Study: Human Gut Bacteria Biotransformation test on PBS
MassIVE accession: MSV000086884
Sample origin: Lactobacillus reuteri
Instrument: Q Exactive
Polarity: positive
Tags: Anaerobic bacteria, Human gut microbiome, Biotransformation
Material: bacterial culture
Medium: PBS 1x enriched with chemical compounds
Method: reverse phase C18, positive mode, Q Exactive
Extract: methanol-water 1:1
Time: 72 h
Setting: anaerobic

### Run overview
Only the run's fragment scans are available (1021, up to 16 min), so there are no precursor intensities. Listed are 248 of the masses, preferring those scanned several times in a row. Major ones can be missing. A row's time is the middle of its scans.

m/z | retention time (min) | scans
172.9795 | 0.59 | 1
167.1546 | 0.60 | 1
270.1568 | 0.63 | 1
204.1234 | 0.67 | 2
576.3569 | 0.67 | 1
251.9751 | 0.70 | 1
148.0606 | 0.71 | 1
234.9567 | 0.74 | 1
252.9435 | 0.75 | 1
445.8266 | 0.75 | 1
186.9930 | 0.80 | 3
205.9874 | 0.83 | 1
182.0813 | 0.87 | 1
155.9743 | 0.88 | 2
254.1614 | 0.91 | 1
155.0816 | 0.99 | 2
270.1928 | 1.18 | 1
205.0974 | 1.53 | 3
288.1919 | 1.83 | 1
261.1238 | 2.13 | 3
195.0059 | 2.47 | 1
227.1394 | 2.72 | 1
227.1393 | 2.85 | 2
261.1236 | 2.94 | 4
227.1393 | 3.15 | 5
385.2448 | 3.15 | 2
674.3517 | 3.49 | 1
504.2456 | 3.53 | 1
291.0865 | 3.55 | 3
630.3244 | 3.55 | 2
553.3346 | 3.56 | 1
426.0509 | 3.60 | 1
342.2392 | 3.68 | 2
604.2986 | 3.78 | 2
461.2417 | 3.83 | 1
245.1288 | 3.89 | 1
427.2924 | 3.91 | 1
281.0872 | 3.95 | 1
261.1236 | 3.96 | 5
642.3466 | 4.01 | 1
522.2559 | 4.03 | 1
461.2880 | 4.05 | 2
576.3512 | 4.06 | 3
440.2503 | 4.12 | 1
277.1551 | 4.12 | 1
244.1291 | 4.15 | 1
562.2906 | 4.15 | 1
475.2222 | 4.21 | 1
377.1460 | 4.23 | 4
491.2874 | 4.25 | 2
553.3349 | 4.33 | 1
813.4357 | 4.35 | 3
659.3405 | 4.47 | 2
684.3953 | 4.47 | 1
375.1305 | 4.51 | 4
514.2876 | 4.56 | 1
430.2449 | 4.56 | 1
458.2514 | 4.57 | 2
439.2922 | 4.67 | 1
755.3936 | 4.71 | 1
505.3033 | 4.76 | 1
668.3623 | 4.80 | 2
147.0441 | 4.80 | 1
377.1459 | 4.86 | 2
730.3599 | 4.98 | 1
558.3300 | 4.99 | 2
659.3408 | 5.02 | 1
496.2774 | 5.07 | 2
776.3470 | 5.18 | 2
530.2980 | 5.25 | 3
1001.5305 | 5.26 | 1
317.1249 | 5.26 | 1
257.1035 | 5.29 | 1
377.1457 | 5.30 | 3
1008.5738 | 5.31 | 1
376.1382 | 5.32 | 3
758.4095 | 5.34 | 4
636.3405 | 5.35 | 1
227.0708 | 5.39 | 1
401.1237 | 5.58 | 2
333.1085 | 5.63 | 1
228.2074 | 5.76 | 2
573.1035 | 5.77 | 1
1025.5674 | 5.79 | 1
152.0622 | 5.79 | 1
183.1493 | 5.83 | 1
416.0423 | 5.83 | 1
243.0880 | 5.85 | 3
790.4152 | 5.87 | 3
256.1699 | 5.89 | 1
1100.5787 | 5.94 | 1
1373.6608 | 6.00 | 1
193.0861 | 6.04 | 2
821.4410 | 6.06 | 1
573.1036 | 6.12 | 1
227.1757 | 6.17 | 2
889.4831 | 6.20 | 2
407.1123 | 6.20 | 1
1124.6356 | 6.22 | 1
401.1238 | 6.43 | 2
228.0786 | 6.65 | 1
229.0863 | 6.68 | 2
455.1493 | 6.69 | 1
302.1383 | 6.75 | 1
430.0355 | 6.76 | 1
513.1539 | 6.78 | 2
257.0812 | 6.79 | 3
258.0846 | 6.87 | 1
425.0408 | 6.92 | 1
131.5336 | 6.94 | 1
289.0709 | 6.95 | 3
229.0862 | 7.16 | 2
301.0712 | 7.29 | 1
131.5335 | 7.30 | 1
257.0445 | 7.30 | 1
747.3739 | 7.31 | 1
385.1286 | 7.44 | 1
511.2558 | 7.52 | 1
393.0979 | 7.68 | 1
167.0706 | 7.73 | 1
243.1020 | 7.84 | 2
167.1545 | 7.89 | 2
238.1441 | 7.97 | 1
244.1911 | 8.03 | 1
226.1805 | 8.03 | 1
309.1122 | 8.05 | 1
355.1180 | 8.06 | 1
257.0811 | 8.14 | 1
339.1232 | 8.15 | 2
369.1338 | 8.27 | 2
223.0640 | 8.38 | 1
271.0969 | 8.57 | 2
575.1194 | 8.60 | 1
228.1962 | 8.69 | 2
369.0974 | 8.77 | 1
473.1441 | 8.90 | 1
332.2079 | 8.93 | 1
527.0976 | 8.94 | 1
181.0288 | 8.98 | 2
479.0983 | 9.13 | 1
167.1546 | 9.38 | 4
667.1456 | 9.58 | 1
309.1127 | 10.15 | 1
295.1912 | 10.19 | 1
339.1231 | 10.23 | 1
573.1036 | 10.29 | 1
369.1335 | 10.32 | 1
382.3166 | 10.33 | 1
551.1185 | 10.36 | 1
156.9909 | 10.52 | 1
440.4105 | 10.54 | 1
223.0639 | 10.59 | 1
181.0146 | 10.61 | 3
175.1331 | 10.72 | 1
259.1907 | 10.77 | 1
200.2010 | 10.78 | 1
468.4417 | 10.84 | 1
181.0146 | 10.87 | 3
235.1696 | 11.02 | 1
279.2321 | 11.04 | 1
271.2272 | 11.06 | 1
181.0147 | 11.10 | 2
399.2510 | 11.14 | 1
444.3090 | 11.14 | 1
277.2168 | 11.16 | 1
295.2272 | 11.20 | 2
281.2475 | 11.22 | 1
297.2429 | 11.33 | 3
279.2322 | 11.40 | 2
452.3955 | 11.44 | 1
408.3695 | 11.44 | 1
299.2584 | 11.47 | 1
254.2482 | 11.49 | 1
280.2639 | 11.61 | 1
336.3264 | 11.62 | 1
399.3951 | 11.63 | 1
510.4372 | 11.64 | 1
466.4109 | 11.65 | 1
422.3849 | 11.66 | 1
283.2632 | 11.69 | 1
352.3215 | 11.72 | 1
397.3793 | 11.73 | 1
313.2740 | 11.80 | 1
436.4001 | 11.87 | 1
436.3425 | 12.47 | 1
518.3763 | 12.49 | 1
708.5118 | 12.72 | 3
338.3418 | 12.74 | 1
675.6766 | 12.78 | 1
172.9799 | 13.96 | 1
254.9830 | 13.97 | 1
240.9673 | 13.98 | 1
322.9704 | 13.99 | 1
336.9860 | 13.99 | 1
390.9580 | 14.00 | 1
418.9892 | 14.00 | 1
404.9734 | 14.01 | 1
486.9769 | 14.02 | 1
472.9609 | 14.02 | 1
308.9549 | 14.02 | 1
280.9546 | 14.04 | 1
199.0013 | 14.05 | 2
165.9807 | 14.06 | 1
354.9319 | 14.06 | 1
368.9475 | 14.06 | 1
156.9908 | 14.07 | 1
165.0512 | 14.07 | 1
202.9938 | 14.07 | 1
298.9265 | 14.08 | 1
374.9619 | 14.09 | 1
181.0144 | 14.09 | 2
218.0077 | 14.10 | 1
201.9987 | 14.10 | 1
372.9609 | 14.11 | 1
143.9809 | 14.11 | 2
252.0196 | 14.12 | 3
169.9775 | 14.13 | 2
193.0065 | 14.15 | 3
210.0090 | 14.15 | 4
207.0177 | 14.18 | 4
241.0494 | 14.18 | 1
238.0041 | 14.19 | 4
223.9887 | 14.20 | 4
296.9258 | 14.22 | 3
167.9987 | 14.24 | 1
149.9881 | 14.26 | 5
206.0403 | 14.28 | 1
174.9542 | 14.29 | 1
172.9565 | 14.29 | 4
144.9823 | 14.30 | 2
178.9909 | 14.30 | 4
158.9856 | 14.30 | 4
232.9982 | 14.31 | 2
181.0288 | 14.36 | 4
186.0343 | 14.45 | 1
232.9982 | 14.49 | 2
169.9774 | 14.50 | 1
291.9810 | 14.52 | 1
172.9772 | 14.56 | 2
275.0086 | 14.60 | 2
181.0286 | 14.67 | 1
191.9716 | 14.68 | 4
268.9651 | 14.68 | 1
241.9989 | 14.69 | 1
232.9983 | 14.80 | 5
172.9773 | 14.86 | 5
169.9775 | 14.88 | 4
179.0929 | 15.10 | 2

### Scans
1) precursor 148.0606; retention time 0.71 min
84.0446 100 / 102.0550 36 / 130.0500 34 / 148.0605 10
Neutral formula C5H9NO4 ([M+H]+); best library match glutamic acid, SMILES NC(CCC(=O)O)C(=O)O. Compound class: Organic acids and derivatives / Carboxylic acids and derivatives.
Peak formulas, by exact mass:
148.0605 precursor
130.0500 C5H8NO3+ (loss of H2O)
102.0550 C4H8NO2+ (loss of CH2O2)
84.0446 C4H6NO+ (loss of CH2O2 + H2O)

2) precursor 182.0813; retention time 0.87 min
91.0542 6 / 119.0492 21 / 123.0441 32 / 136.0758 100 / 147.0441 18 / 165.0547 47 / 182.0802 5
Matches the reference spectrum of Tyrosine. Formula C9H11NO3, ion [M+H]+, structure NC(Cc1ccc(O)cc1)C(=O)O. (Organic acids and derivatives / Carboxylic acids and derivatives).
Peak formulas, by exact mass:
182.0802 precursor
165.0547 C9H9O3+ (loss of NH3)
147.0441 C9H7O2+ (loss of H2O + NH3)
136.0758 C8H10NO+ (loss of CH2O2)
123.0441 C7H7O2+ (loss of C2H5NO)
119.0492 C8H7O+ (loss of CH5NO2)
91.0542 C7H7+ (loss of C2H5NO3)

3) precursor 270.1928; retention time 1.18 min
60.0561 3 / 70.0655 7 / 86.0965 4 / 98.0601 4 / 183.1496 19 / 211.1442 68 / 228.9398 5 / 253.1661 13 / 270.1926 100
[M+H]+ of C12H23N5O2; a weak lead is cyclo(L-Leu-Arg), CC(C)CC1NC(=O)C(CCCNC(=N)N)NC1=O or something close to it. Estimated probability 0.52. Class: Carboxylic acids and derivatives.
Candidates for C12H23N5O2 [M+H]+, with the chance of each:
38% cyclo(L-Leu-Arg), CC(C)CC1NC(=O)C(CCCNC(=N)N)NC1=O
7% CCC(C)C1NC(=O)C(CCCNC(=N)N)NC1=O (in silico)
55% something else
Peak formulas, by exact mass:
270.1926 precursor
253.1661 C12H21N4O2+ (loss of NH3)
211.1442 C11H19N2O2+ (loss of CH5N3)
183.1496 C10H19N2O+ (loss of C2H5N3O)
98.0601 C5H8NO+ (loss of C7H16N4O)
86.0965 C5H12N+ (loss of C7H12N4O2)
70.0655 C4H8N+

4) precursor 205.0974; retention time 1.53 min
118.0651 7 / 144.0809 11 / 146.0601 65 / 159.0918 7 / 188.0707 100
C11H12N2O2, seen as [M+H]+. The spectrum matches Tryptophan, NC(Cc1c[nH]c2ccccc12)C(=O)O (MSI level 2). The isomer O=C(O)CNCc1c[nH]c2ccccc12 fits about as well. Class: Organoheterocyclic compounds / Indoles and derivatives.
Peak formulas, by exact mass:
188.0707 C11H10NO2+ (loss of NH3)
159.0918 C10H11N2+ (loss of CH2O2)
146.0601 C9H8NO+ (loss of C2H5NO)
144.0809 C10H10N+ (loss of CH3NO2)
118.0651 C8H8N+ (loss of C3H5NO2)

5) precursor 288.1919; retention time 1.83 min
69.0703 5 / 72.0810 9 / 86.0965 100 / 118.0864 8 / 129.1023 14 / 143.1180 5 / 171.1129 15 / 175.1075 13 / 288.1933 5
[M+H]+ of C13H25N3O4; a weak lead is Ile-Gly-Val, CCC(C)C(N)C(=O)NCC(=O)NC(C(=O)O)C(C)C or something close to it. Estimated probability 0.57. Class: Polypeptides.
Peak formulas, by exact mass:
288.1933 precursor
175.1075 C7H15N2O3+ (loss of C6H11NO)
171.1129 C8H15N2O2+ (loss of C5H11NO2)
143.1180 C7H15N2O+ (loss of C6H11NO3)
129.1023 C6H13N2O+ (loss of C7H13NO3)
118.0864 C5H12NO2+ (loss of C8H14N2O2)
86.0965 C5H12N+
72.0810 C4H10N+
69.0703 C5H9+

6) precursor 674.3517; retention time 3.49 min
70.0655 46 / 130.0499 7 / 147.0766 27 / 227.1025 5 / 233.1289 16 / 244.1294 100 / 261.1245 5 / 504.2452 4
[M+H]+ of C32H47N7O9; a weak lead is CC(N)C(=O)NC(C(=O)N1CCCC1C(=O)NC(Cc1ccc(O)cc1)C(=O)N1CCCC1C(=O)NC(CCC(N)=O)C(=O)O)C(C)C or something close to it. Estimated probability 0.56. Class: Carboxylic acids and derivatives.
Peak formulas, by exact mass:
504.2452 C24H34N5O7+ (loss of C8H14N2O2)
261.1245 C14H17N2O3+
244.1294 C10H18N3O4+
233.1289 C13H17N2O2+
227.1025 C10H15N2O4+
147.0766 C5H11N2O3+
130.0499 C5H8NO3+
70.0655 C4H8N+

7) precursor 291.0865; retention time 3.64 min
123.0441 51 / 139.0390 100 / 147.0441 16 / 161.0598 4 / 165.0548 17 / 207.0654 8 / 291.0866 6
Putatively epicatechin (C15H14O6, [M+H]+): Oc1cc(O)c2c(c1)OC(c1ccc(O)c(O)c1)C(O)C2 Ambiguous: 3`,4,4`,5,7-Pentahydroxyflavan (Oc1cc(O)c2c(c1)OC(c1ccc(O)c(O)c1)CC2O) fits too. Class: Phenylpropanoids and polyketides / Flavonoids.
Peak formulas, by exact mass:
291.0866 precursor
207.0654 C11H11O4+ (loss of C4H4O2)
165.0548 C9H9O3+ (loss of C6H6O3)
161.0598 C10H9O2+ (loss of C5H6O4)
147.0441 C9H7O2+ (loss of C6H8O4)
139.0390 C7H7O3+ (loss of C8H8O3)
123.0441 C7H7O2+ (loss of C8H8O4)

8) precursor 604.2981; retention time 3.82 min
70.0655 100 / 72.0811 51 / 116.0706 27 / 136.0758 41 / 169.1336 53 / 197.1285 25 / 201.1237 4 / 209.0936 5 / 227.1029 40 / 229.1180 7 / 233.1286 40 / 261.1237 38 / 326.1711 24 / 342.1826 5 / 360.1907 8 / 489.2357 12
[M+H]+ of C29H41N5O9; probably beta-casochemotide-1, CC(C)C(NC(=O)C1CCCN1C(=O)C(N)Cc1ccc(O)cc1)C(=O)NC(CCC(=O)O)C(=O)N1CCCC1C(=O)O or a near isomer. Estimated probability 0.77. Class: Polypeptides.
Peak formulas, by exact mass:
489.2357 C24H33N4O7+ (loss of C5H9NO2)
326.1711 C15H24N3O5+
261.1237 C14H17N2O3+
233.1286 C13H17N2O2+
229.1180 C10H17N2O4+
227.1029 C10H15N2O4+
201.1237 C9H17N2O3+
197.1285 C10H17N2O2+
169.1336 C9H17N2O+
136.0758 C8H10NO+
116.0706 C5H10NO2+
72.0811 C4H10N+
70.0655 C4H8N+

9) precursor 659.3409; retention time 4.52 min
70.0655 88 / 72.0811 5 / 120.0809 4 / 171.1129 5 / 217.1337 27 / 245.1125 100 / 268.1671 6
[M+H]+ of C32H46N6O9; probably CC(NC(=O)C(N)C(C)C)C(=O)N1CCCC1C(=O)NC(Cc1ccccc1)C(=O)N1CCCC1C(=O)NC(CCC(=O)O)C(=O)O or a near isomer. Estimated probability 0.74. Class: Carboxylic acids and derivatives.
Peak formulas, by exact mass:
245.1125 C10H17N2O5+
217.1337 C13H17N2O+
171.1129 C8H15N2O2+
120.0809 C8H10N+
72.0811 C4H10N+
70.0655 C4H8N+

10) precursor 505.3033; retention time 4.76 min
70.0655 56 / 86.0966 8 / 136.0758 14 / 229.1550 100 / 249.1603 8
[M+H]+ of C26H40N4O6; a weak lead is CCC(C)C(NC(=O)C1CCCN1C(=O)C(NC(=O)C(N)Cc1ccc(O)cc1)C(C)CC)C(=O)O or something close to it. Estimated probability 0.53.
Peak formulas, by exact mass:
249.1603 C14H21N2O2+
229.1550 C11H21N2O3+
136.0758 C8H10NO+
86.0966 C5H12N+
70.0655 C4H8N+

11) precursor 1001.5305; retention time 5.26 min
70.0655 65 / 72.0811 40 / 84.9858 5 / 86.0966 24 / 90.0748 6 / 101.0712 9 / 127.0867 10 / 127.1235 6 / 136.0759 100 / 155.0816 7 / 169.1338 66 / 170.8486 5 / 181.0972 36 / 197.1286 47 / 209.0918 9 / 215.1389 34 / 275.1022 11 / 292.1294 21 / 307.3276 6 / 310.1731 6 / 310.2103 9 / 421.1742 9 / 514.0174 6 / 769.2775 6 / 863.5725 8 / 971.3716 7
[M+H]+ of C47H72N10O14; probably CC(C)CC(NC(=O)C(NC(=O)C1CCCN1C(=O)C(CCC(=O)O)NC(=O)C(CCC(N)=O)NC(=O)C(N)Cc1ccc(O)cc1)C(C)C)C(=O)NCC(=O)N1CCCC1C(=O)NC(C(=O)O)C(C)C or a near isomer. Estimated probability 0.72. Class: Carboxylic acids and derivatives.
Peak formulas, by exact mass:
310.2103 C12H24N9O+
292.1294 C14H18N3O4+
275.1022 C14H15N2O4+
215.1389 C10H19N2O3+
209.0918 C10H13N2O3+
197.1286 C10H17N2O2+
181.0972 C9H13N2O2+
169.1338 C9H17N2O+
155.0816 C7H11N2O2+
136.0759 C8H10NO+
127.1235 C7H15N2+
127.0867 C6H11N2O+
101.0712 C4H9N2O+
86.0966 C5H12N+
72.0811 C4H10N+
70.0655 C4H8N+

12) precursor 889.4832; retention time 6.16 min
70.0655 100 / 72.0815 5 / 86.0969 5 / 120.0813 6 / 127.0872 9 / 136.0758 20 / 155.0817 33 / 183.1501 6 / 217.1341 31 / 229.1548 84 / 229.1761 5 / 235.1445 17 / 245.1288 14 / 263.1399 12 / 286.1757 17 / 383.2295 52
[M+H]+ of C46H64N8O10; a weak lead is CCC(C)C(NC(=O)C1CCCN1C(=O)CNC(=O)C1CCCN1C(=O)C(Cc1ccccc1)NC(=O)C1CCCN1C(=O)C(Cc1ccc(O)cc1)NC(=O)C(N)C(C)C)C(=O)O or something close to it. Estimated probability 0.52. Class: Carboxylic acids and derivatives.
Candidates for C46H64N8O10 [M+H]+, with the chance of each:
23% CCC(C)C(NC(=O)C1CCCN1C(=O)CNC(=O)C1CCCN1C(=O)C(Cc1ccccc1)NC(=O)C1CCCN1C(=O)C(Cc1ccc(O)cc1)NC(=O)C(N)C(C)C)C(=O)O
3% CCC(C)C(NC(=O)C1CCCN1C(=O)CNC(=O)C1CCCN1C(=O)C(Cc1ccccc1)NC(=O)C1CCCN1C(=O)C(NC(=O)C(N)Cc1ccc(O)cc1)C(C)C)C(=O)O (in silico)
74% something else
Peak formulas, by exact mass:
286.1757 C13H24N3O4+
263.1399 C14H19N2O3+
245.1288 C14H17N2O2+
235.1445 C13H19N2O2+
229.1548 C11H21N2O3+
217.1341 C13H17N2O+
183.1501 C10H19N2O+
155.0817 C7H11N2O2+
136.0758 C8H10NO+
127.0872 C6H11N2O+
120.0813 C8H10N+
86.0969 C5H12N+
72.0815 C4H10N+
70.0655 C4H8N+

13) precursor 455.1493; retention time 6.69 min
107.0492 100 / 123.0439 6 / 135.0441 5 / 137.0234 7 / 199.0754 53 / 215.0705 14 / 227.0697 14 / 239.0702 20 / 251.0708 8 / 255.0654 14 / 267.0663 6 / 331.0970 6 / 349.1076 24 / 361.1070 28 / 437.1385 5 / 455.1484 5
Level 2: epsilon-viniferin | C28H22O6 | [M+H]+ | Oc1ccc(C=Cc2cc(O)cc3c2C(c2cc(O)cc(O)c2)C(c2ccc(O)cc2)O3)cc1. Belongs to Phenylpropanoids and polyketides > 2-arylbenzofuran flavonoids.
Peak formulas, by exact mass:
455.1484 precursor
361.1070 C22H17O5+ (loss of C6H6O)
349.1076 C21H17O5+ (loss of C7H6O)
255.0654 C15H11O4+
251.0708 C16H11O3+
239.0702 C15H11O3+
227.0697 C14H11O3+
215.0705 C13H11O3+
199.0754 C13H11O2+
137.0234 C7H5O3+
123.0439 C7H7O2+
107.0492 C7H7O+

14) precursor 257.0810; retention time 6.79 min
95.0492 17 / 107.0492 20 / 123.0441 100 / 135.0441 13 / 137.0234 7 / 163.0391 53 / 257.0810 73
[M+H]+ of Dihydrodaidzein (C15H12O4); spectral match. O=C1c2ccc(O)cc2OCC1c1ccc(O)cc1. (Phenylpropanoids and polyketides / Isoflavonoids).
Peak formulas, by exact mass:
257.0810 precursor
163.0391 C9H7O3+ (loss of C6H6O)
137.0234 C7H5O3+ (loss of C8H8O)
135.0441 C8H7O2+ (loss of C7H6O2)
123.0441 C7H7O2+ (loss of C8H6O2)
107.0492 C7H7O+ (loss of C8H6O3)
95.0492 C6H7O+ (loss of C9H6O3)

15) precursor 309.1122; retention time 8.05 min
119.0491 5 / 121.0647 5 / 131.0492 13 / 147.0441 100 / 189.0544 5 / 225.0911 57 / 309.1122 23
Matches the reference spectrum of Bisdemethoxycurcumin. Formula C19H16O4, ion [M+H]+, structure O=C(C=Cc1ccc(O)cc1)CC(=O)C=Cc1ccc(O)cc1. Alternative with the same formula: 5-hydroxy-1,7-bis(4-hydroxyphenyl)hepta-1,4,6-trien-3-one (O=C(C=Cc1ccc(O)cc1)C=C(O)C=Cc1ccc(O)cc1). Belongs to Phenylpropanoids and polyketides / Diarylheptanoids.
Peak formulas, by exact mass:
309.1122 precursor
225.0911 C15H13O2+ (loss of C4H4O2)
189.0544 C11H9O3+ (loss of C8H8O)
147.0441 C9H7O2+ (loss of C10H10O2)
131.0492 C9H7O+ (loss of C10H10O3)
121.0647 C8H9O+ (loss of C11H8O3)
119.0491 C8H7O+ (loss of C11H10O3)

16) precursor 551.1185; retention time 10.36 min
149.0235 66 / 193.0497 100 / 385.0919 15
[M+H]+ of C28H22O12, probably O=C(O)c1ccc(C(=O)OCCOC(=O)c2ccc(C(=O)OCCOC(=O)c3ccc(C(=O)O)cc3)cc2)cc1. Estimated probability 0.74. Class: Carboxylic acids and derivatives.
Candidates for C28H22O12 [M+H]+, with the chance of each:
74% O=C(O)c1ccc(C(=O)OCCOC(=O)c2ccc(C(=O)OCCOC(=O)c3ccc(C(=O)O)cc3)cc2)cc1
26% something else
Peak formulas, by exact mass:
385.0919 C20H17O8+ (loss of C8H6O4)
193.0497 C10H9O4+
149.0235 C8H5O3+

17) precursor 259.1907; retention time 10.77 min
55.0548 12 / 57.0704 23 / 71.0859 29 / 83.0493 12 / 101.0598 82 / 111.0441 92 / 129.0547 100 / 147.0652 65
[M+H]+ of C14H26O4; probably Mono(2-ethylhexyl) adipate, CCCCC(CC)COC(=O)CCCCC(=O)O or a near isomer. Estimated probability 0.83. Class: Fatty Acyls.
Candidates for C14H26O4 [M+H]+, with the chance of each:
40% Mono(2-ethylhexyl) adipate, CCCCC(CC)COC(=O)CCCCC(=O)O
4% Diisobutyl adipate, CC(C)COC(=O)CCCCC(=O)OCC(C)C
56% something else
Peak formulas, by exact mass:
147.0652 C6H11O4+ (loss of C8H16)
129.0547 C6H9O3+ (loss of C8H18O)
111.0441 C6H7O2+
101.0598 C5H9O2+ (loss of C9H18O2)
83.0493 C5H7O+ (loss of C9H20O3)
71.0859 C5H11+ (loss of C9H16O4)
57.0704 C4H9+
55.0548 C4H7+

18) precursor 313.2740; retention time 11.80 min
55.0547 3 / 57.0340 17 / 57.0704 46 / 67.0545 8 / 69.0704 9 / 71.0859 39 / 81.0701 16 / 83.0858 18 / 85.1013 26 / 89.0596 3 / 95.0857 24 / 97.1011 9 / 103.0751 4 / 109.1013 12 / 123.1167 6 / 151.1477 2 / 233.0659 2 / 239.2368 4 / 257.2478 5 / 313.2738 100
Probably MG 16:0, C19H38O4, as [M+H-H2O]+. Estimated probability 0.84.
Peak formulas, by exact mass:
313.2738 precursor
257.2478 C16H33O2+ (loss of C3H4O)
239.2368 C16H31O+ (loss of C3H6O2)
151.1477 C11H19+ (loss of C8H18O3)
123.1167 C9H15+ (loss of C10H22O3)
109.1013 C8H13+
103.0751 C5H11O2+
97.1011 C7H13+
95.0857 C7H11+
85.1013 C6H13+
83.0858 C6H11+
81.0701 C6H9+
71.0859 C5H11+
69.0704 C5H9+
67.0545 C5H7+
57.0704 C4H9+
57.0340 C3H5O+
55.0547 C4H7+

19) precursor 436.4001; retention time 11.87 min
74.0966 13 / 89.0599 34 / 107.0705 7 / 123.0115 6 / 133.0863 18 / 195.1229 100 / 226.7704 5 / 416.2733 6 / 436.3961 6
[M+NH4]+ of C24H50O5; a weak lead is 2-[2-[2-(2-hexadecoxyethoxy)ethoxy]ethoxy]ethanol, CCCCCCCCCCCCCCCCOCCOCCOCCOCCO or something close to it. Estimated probability 0.51. Class: Organooxygen compounds.
Peak formulas, by exact mass:
436.3961 precursor
195.1229 C8H19O5+
107.0705 C4H11O3+

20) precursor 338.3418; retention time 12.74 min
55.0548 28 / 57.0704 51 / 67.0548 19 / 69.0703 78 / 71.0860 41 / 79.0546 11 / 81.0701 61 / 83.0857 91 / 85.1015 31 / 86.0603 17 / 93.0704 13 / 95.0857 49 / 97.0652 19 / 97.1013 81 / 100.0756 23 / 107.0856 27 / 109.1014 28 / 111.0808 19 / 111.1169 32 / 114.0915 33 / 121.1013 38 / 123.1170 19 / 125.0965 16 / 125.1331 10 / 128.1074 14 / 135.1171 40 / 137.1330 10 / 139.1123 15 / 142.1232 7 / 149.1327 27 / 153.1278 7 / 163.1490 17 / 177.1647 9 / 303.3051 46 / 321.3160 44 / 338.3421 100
FA 22:1 amide, C22H43NO, [M+H]+ (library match). Double-bond position and branching are not determined. Compound class: fatty acid amide.
Peak formulas, by exact mass:
338.3421 precursor
321.3160 C22H41O+ (loss of NH3)
303.3051 C22H39+ (loss of H2O + NH3)
177.1647 C13H21+
163.1490 C12H19+
149.1327 C11H17+
142.1232 C8H16NO+ (loss of C14H28)
139.1123 C9H15O+ (loss of C13H29N)
137.1330 C10H17+
135.1171 C10H15+
128.1074 C7H14NO+
125.1331 C9H17+
125.0965 C8H13O+
123.1170 C9H15+
121.1013 C9H13+
114.0915 C6H12NO+
111.1169 C8H15+
111.0808 C7H11O+
109.1014 C8H13+
107.0856 C8H11+
100.0756 C5H10NO+
97.1013 C7H13+
97.0652 C6H9O+
95.0857 C7H11+
93.0704 C7H9+
86.0603 C4H8NO+
85.1015 C6H13+
83.0857 C6H11+
81.0701 C6H9+
79.0546 C6H7+
71.0860 C5H11+
69.0703 C5H9+
67.0548 C5H7+
57.0704 C4H9+
55.0548 C4H7+

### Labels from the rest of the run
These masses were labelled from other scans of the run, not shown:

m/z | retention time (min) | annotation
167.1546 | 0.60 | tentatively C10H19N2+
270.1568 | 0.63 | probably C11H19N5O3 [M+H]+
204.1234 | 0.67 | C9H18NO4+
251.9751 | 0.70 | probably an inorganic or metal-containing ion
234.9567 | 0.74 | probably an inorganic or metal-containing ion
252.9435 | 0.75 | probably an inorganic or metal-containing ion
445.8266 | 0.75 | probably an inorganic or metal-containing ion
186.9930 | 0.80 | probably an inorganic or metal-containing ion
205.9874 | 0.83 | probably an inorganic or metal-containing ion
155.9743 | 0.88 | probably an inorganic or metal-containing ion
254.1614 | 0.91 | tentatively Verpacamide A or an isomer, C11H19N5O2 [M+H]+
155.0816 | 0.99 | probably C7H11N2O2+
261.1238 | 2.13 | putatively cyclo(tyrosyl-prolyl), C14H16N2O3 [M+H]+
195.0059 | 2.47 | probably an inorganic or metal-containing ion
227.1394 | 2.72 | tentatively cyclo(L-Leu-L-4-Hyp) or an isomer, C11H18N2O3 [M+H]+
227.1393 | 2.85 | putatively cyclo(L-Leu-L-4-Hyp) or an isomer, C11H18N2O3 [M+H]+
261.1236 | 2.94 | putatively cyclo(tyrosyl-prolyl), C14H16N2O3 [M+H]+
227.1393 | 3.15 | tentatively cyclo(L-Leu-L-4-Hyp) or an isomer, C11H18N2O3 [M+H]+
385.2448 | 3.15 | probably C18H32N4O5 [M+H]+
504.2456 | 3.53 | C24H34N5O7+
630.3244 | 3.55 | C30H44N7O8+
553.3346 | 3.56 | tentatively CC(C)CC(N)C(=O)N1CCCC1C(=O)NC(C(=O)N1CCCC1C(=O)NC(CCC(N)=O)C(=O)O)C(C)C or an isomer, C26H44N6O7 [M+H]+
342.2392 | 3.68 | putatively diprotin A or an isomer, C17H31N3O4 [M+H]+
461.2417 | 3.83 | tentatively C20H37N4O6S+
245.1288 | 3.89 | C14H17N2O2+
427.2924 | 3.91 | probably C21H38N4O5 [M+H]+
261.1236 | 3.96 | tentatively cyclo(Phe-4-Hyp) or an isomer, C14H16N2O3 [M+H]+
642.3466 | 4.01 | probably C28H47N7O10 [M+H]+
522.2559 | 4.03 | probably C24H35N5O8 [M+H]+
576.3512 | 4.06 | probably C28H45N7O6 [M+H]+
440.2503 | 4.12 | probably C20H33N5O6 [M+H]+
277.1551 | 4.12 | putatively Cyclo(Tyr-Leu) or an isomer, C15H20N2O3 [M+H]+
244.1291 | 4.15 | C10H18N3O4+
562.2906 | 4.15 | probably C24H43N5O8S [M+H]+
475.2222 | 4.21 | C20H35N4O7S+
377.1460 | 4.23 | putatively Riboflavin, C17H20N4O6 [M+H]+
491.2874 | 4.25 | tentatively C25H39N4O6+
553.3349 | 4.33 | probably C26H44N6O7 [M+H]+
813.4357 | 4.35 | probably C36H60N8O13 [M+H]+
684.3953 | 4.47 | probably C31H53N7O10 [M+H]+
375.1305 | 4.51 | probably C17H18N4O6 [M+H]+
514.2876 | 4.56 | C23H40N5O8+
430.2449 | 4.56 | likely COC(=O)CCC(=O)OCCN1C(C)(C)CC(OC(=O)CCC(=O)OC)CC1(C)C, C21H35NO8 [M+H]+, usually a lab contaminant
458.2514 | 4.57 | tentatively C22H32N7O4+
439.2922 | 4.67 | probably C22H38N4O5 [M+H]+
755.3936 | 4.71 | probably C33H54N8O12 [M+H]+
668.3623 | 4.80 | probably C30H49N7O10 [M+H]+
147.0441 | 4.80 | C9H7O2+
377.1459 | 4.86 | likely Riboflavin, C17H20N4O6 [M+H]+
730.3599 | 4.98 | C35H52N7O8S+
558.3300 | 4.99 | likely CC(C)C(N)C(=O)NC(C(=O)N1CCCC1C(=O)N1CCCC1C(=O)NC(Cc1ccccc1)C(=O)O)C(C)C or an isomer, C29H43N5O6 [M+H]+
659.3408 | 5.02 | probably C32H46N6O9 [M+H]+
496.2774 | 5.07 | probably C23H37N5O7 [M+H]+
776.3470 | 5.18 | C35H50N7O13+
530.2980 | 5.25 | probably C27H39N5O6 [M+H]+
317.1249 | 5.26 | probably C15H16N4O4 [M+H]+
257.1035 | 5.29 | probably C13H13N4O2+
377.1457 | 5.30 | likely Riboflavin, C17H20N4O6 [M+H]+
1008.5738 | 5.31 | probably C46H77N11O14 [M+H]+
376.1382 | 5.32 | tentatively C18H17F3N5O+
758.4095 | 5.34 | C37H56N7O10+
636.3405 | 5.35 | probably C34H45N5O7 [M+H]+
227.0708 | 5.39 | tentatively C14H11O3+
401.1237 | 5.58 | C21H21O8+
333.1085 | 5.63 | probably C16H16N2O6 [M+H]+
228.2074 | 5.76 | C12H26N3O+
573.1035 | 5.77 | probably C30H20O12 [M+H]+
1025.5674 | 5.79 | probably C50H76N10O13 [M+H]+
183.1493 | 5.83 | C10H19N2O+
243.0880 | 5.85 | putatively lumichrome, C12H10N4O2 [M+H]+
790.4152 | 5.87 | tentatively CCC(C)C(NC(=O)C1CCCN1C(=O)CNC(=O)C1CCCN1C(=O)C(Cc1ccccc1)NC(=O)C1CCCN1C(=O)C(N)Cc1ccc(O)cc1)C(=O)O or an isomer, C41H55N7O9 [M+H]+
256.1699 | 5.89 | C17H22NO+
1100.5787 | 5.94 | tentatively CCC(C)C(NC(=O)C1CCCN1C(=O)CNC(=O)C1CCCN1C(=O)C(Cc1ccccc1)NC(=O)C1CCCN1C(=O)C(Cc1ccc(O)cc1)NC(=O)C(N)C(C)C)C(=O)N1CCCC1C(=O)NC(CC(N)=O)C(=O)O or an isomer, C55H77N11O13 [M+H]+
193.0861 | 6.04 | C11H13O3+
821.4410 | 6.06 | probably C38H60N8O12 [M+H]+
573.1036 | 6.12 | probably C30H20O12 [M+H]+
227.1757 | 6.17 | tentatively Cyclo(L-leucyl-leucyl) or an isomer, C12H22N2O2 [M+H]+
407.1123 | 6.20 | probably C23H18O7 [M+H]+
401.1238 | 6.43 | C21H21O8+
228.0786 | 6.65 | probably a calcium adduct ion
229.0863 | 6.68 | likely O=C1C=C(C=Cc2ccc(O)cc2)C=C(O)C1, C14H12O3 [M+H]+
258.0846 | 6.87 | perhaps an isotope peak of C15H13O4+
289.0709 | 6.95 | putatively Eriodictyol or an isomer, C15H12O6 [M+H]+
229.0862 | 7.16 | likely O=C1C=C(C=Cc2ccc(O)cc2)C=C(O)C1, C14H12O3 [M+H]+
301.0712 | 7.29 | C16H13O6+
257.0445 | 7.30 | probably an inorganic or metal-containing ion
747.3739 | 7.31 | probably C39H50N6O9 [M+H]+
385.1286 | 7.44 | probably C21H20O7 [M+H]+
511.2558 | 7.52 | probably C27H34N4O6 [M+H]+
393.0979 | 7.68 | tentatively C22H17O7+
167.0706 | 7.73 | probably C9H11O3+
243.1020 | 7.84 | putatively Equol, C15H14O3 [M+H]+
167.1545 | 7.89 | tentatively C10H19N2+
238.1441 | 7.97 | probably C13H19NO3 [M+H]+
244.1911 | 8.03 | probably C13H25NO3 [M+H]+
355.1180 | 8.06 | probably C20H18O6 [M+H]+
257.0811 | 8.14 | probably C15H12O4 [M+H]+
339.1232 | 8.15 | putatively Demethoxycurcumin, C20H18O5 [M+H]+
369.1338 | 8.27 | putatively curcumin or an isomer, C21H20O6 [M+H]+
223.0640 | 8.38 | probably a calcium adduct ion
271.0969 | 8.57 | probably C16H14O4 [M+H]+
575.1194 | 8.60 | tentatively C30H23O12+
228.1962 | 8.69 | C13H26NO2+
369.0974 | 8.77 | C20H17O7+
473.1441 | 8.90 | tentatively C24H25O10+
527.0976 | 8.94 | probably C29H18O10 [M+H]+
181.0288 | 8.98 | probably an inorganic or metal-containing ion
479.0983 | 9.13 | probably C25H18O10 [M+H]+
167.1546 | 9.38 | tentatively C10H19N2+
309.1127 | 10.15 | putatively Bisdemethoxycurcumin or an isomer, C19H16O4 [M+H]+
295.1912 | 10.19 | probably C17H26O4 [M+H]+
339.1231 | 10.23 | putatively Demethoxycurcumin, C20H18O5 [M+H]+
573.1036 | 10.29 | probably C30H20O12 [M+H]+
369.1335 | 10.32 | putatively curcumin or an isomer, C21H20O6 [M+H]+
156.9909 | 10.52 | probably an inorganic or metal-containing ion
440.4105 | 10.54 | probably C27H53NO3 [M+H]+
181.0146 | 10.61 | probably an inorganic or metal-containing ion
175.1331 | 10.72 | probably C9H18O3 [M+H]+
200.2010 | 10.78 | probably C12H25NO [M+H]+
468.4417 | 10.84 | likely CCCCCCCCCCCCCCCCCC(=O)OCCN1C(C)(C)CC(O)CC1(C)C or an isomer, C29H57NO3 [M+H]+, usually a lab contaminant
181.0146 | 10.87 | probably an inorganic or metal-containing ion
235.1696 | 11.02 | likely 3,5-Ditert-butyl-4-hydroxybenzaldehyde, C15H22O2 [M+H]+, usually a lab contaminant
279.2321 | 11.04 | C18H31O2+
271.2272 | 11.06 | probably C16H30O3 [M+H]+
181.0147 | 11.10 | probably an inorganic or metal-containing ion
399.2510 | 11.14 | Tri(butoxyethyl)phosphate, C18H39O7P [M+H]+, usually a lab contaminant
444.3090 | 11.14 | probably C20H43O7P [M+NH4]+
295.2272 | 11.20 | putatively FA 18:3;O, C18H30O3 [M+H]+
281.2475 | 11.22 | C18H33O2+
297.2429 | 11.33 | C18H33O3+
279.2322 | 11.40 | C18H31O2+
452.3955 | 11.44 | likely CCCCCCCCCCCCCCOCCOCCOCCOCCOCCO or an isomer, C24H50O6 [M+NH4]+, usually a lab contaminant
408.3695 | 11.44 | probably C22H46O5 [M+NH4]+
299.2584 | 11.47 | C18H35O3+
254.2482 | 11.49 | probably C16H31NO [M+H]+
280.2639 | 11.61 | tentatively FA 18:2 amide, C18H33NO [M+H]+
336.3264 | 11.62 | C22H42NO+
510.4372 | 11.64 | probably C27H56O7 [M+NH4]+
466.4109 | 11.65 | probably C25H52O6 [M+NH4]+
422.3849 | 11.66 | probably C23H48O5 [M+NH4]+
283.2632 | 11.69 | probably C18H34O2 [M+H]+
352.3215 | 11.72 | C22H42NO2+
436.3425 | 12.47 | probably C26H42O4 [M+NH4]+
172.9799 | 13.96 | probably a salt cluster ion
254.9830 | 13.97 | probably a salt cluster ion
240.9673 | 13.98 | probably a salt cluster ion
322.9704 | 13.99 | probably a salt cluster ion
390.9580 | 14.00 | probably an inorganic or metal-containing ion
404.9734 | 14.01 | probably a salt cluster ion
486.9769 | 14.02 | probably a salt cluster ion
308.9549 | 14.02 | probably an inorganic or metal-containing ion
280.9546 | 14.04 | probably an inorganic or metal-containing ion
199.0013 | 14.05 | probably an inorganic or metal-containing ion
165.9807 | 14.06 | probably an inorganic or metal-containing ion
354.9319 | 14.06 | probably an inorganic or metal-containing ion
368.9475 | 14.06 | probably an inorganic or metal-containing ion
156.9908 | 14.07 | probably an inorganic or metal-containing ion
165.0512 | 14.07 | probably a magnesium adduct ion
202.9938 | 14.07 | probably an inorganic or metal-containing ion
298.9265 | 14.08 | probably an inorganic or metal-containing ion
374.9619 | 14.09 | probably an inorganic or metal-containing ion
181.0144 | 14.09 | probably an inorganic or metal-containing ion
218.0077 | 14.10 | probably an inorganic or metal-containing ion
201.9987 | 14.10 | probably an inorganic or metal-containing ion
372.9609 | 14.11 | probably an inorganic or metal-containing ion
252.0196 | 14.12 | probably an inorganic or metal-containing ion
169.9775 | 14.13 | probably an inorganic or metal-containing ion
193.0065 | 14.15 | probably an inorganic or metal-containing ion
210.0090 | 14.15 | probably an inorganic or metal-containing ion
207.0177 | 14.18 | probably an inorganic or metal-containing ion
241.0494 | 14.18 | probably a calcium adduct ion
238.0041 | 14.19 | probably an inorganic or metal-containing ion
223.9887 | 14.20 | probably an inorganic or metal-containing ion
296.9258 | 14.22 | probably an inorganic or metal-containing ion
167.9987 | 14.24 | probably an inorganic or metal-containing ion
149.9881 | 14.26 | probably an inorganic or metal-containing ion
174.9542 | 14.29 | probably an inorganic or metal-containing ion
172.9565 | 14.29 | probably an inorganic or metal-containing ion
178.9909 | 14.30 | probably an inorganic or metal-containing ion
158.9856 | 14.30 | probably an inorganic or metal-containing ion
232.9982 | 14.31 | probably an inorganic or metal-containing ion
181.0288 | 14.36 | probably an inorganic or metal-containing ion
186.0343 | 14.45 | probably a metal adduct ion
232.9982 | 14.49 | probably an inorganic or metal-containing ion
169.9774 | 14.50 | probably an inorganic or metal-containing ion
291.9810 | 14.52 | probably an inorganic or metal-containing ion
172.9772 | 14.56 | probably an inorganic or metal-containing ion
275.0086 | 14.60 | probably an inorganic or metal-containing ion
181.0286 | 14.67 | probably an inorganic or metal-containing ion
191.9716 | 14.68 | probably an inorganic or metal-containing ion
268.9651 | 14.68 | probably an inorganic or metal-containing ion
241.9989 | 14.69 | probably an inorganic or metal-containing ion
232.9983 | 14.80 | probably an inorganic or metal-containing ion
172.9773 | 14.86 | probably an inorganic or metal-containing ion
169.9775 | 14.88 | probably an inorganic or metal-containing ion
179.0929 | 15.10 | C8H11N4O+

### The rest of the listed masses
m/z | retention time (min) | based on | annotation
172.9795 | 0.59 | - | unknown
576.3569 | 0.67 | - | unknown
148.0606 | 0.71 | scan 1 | putatively glutamic acid, C5H9NO4 [M+H]+
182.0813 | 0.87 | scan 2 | putatively Tyrosine, C9H11NO3 [M+H]+
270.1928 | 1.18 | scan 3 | tentatively cyclo(L-Leu-Arg) or an isomer, C12H23N5O2 [M+H]+
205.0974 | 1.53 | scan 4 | putatively Tryptophan or an isomer, C11H12N2O2 [M+H]+
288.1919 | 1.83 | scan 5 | tentatively Ile-Gly-Val or an isomer, C13H25N3O4 [M+H]+
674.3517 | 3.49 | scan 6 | tentatively CC(N)C(=O)NC(C(=O)N1CCCC1C(=O)NC(Cc1ccc(O)cc1)C(=O)N1CCCC1C(=O)NC(CCC(N)=O)C(=O)O)C(C)C or an isomer, C32H47N7O9 [M+H]+
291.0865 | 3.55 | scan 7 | putatively epicatechin or an isomer, C15H14O6 [M+H]+
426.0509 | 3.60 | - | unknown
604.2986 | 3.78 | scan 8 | likely beta-casochemotide-1 or an isomer, C29H41N5O9 [M+H]+
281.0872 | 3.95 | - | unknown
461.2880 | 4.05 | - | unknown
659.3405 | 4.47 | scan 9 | likely CC(NC(=O)C(N)C(C)C)C(=O)N1CCCC1C(=O)NC(Cc1ccccc1)C(=O)N1CCCC1C(=O)NC(CCC(=O)O)C(=O)O or an isomer, C32H46N6O9 [M+H]+
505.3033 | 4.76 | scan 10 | tentatively CCC(C)C(NC(=O)C1CCCN1C(=O)C(NC(=O)C(N)Cc1ccc(O)cc1)C(C)CC)C(=O)O or an isomer, C26H40N4O6 [M+H]+
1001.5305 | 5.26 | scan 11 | likely CC(C)CC(NC(=O)C(NC(=O)C1CCCN1C(=O)C(CCC(=O)O)NC(=O)C(CCC(N)=O)NC(=O)C(N)Cc1ccc(O)cc1)C(C)C)C(=O)NCC(=O)N1CCCC1C(=O)NC(C(=O)O)C(C)C or an isomer, C47H72N10O14 [M+H]+
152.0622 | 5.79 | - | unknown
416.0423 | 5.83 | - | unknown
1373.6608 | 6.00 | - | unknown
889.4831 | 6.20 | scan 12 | tentatively CCC(C)C(NC(=O)C1CCCN1C(=O)CNC(=O)C1CCCN1C(=O)C(Cc1ccccc1)NC(=O)C1CCCN1C(=O)C(Cc1ccc(O)cc1)NC(=O)C(N)C(C)C)C(=O)O or an isomer, C46H64N8O10 [M+H]+
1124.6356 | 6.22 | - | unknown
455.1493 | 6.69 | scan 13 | putatively epsilon-viniferin, C28H22O6 [M+H]+
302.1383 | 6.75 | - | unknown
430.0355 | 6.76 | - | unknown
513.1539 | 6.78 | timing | probably [2M+H]+ of the molecule that gives 257.0812 (putatively Dihydrodaidzein)
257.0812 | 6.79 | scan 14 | putatively Dihydrodaidzein, C15H12O4 [M+H]+
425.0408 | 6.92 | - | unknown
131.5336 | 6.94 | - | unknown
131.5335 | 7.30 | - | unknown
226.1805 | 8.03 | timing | probably [M+H-H2O]+ of the molecule that gives 244.1911 (C13H25NO3)
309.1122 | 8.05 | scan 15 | putatively Bisdemethoxycurcumin or an isomer, C19H16O4 [M+H]+
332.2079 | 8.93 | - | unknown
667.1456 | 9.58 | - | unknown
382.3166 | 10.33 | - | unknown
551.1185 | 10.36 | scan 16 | likely O=C(O)c1ccc(C(=O)OCCOC(=O)c2ccc(C(=O)OCCOC(=O)c3ccc(C(=O)O)cc3)cc2)cc1, C28H22O12 [M+H]+, usually a lab contaminant
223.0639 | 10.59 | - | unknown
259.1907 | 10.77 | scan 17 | likely Mono(2-ethylhexyl) adipate or an isomer, C14H26O4 [M+H]+, usually a lab contaminant
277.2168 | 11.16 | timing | probably [M+H-H2O]+ of the molecule that gives 295.2272 (putatively FA 18:3;O)
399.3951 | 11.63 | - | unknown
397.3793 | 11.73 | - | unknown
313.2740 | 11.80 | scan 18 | likely MG 16:0, C19H38O4 [M+H-H2O]+
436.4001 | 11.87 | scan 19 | tentatively 2-[2-[2-(2-hexadecoxyethoxy)ethoxy]ethoxy]ethanol or an isomer, C24H50O5 [M+NH4]+, usually a lab contaminant
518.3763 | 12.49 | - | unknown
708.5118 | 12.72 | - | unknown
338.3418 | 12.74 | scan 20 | putatively FA 22:1 amide, C22H43NO [M+H]+, usually a lab contaminant
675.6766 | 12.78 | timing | probably [2M+H]+ of the molecule that gives 338.3418 (putatively FA 22:1 amide), usually a lab contaminant
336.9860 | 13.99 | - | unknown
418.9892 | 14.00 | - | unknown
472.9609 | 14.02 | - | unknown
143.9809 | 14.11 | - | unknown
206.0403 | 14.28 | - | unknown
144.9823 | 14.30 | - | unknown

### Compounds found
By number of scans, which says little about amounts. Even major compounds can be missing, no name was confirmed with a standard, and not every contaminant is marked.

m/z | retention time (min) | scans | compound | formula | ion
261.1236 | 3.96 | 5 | tentatively cyclo(Phe-4-Hyp) or an isomer | C14H16N2O3 | [M+H]+
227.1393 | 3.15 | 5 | tentatively cyclo(L-Leu-L-4-Hyp) or an isomer | C11H18N2O3 | [M+H]+
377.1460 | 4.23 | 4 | putatively Riboflavin | C17H20N4O6 | [M+H]+
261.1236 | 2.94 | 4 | putatively cyclo(tyrosyl-prolyl) | C14H16N2O3 | [M+H]+
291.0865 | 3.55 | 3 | putatively epicatechin or an isomer | C15H14O6 | [M+H]+
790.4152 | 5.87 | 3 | tentatively CCC(C)C(NC(=O)C1CCCN1C(=O)CNC(=O)C1CCCN1C(=O)C(Cc1ccccc1)NC(=O)C1CCCN1C(=O)C(N)Cc1ccc(O)cc1)C(=O)O or an isomer | C41H55N7O9 | [M+H]+
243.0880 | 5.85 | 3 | putatively lumichrome | C12H10N4O2 | [M+H]+
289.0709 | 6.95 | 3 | putatively Eriodictyol or an isomer | C15H12O6 | [M+H]+
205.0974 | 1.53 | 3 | putatively Tryptophan or an isomer | C11H12N2O2 | [M+H]+
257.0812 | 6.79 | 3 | putatively Dihydrodaidzein | C15H12O4 | [M+H]+
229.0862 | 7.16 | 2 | likely O=C1C=C(C=Cc2ccc(O)cc2)C=C(O)C1 | C14H12O3 | [M+H]+
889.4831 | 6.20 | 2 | tentatively CCC(C)C(NC(=O)C1CCCN1C(=O)CNC(=O)C1CCCN1C(=O)C(Cc1ccccc1)NC(=O)C1CCCN1C(=O)C(Cc1ccc(O)cc1)NC(=O)C(N)C(C)C)C(=O)O or an isomer | C46H64N8O10 | [M+H]+
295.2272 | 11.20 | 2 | putatively FA 18:3;O | C18H30O3 | [M+H]+
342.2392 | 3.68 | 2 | putatively diprotin A or an isomer | C17H31N3O4 | [M+H]+
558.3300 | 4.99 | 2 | likely CC(C)C(N)C(=O)NC(C(=O)N1CCCC1C(=O)N1CCCC1C(=O)NC(Cc1ccccc1)C(=O)O)C(C)C or an isomer | C29H43N5O6 | [M+H]+
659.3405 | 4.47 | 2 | likely CC(NC(=O)C(N)C(C)C)C(=O)N1CCCC1C(=O)NC(Cc1ccccc1)C(=O)N1CCCC1C(=O)NC(CCC(=O)O)C(=O)O or an isomer | C32H46N6O9 | [M+H]+
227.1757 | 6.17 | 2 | tentatively Cyclo(L-leucyl-leucyl) or an isomer | C12H22N2O2 | [M+H]+
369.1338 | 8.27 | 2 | putatively curcumin or an isomer | C21H20O6 | [M+H]+
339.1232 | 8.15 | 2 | putatively Demethoxycurcumin | C20H18O5 | [M+H]+
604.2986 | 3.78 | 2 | likely beta-casochemotide-1 or an isomer | C29H41N5O9 | [M+H]+
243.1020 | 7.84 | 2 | putatively Equol | C15H14O3 | [M+H]+
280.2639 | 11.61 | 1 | tentatively FA 18:2 amide | C18H33NO | [M+H]+
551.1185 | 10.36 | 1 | likely O=C(O)c1ccc(C(=O)OCCOC(=O)c2ccc(C(=O)OCCOC(=O)c3ccc(C(=O)O)cc3)cc2)cc1, usually a lab contaminant | C28H22O12 | [M+H]+
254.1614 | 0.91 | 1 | tentatively Verpacamide A or an isomer | C11H19N5O2 | [M+H]+
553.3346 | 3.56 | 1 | tentatively CC(C)CC(N)C(=O)N1CCCC1C(=O)NC(C(=O)N1CCCC1C(=O)NC(CCC(N)=O)C(=O)O)C(C)C or an isomer | C26H44N6O7 | [M+H]+
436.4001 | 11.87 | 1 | tentatively 2-[2-[2-(2-hexadecoxyethoxy)ethoxy]ethoxy]ethanol or an isomer, usually a lab contaminant | C24H50O5 | [M+NH4]+
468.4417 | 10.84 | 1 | likely CCCCCCCCCCCCCCCCCC(=O)OCCN1C(C)(C)CC(O)CC1(C)C or an isomer, usually a lab contaminant | C29H57NO3 | [M+H]+
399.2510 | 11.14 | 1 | Tri(butoxyethyl)phosphate, usually a lab contaminant | C18H39O7P | [M+H]+
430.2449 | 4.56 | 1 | likely COC(=O)CCC(=O)OCCN1C(C)(C)CC(OC(=O)CCC(=O)OC)CC1(C)C, usually a lab contaminant | C21H35NO8 | [M+H]+
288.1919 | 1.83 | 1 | tentatively Ile-Gly-Val or an isomer | C13H25N3O4 | [M+H]+
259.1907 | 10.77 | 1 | likely Mono(2-ethylhexyl) adipate or an isomer, usually a lab contaminant | C14H26O4 | [M+H]+
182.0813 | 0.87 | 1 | putatively Tyrosine | C9H11NO3 | [M+H]+
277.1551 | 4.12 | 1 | putatively Cyclo(Tyr-Leu) or an isomer | C15H20N2O3 | [M+H]+
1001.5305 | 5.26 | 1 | likely CC(C)CC(NC(=O)C(NC(=O)C1CCCN1C(=O)C(CCC(=O)O)NC(=O)C(CCC(N)=O)NC(=O)C(N)Cc1ccc(O)cc1)C(C)C)C(=O)NCC(=O)N1CCCC1C(=O)NC(C(=O)O)C(C)C or an isomer | C47H72N10O14 | [M+H]+
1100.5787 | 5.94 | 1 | tentatively CCC(C)C(NC(=O)C1CCCN1C(=O)CNC(=O)C1CCCN1C(=O)C(Cc1ccccc1)NC(=O)C1CCCN1C(=O)C(Cc1ccc(O)cc1)NC(=O)C(N)C(C)C)C(=O)N1CCCC1C(=O)NC(CC(N)=O)C(=O)O or an isomer | C55H77N11O13 | [M+H]+
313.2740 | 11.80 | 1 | likely MG 16:0 | C19H38O4 | [M+H-H2O]+
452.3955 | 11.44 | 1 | likely CCCCCCCCCCCCCCOCCOCCOCCOCCOCCO or an isomer, usually a lab contaminant | C24H50O6 | [M+NH4]+
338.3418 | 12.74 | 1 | putatively FA 22:1 amide, usually a lab contaminant | C22H43NO | [M+H]+
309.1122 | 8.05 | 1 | putatively Bisdemethoxycurcumin or an isomer | C19H16O4 | [M+H]+
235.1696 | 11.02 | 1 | likely 3,5-Ditert-butyl-4-hydroxybenzaldehyde, usually a lab contaminant | C15H22O2 | [M+H]+
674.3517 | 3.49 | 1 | tentatively CC(N)C(=O)NC(C(=O)N1CCCC1C(=O)NC(Cc1ccc(O)cc1)C(=O)N1CCCC1C(=O)NC(CCC(N)=O)C(=O)O)C(C)C or an isomer | C32H47N7O9 | [M+H]+
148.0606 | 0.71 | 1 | putatively glutamic acid | C5H9NO4 | [M+H]+
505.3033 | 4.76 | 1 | tentatively CCC(C)C(NC(=O)C1CCCN1C(=O)C(NC(=O)C(N)Cc1ccc(O)cc1)C(C)CC)C(=O)O or an isomer | C26H40N4O6 | [M+H]+
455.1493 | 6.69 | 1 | putatively epsilon-viniferin | C28H22O6 | [M+H]+
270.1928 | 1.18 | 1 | tentatively cyclo(L-Leu-Arg) or an isomer | C12H23N5O2 | [M+H]+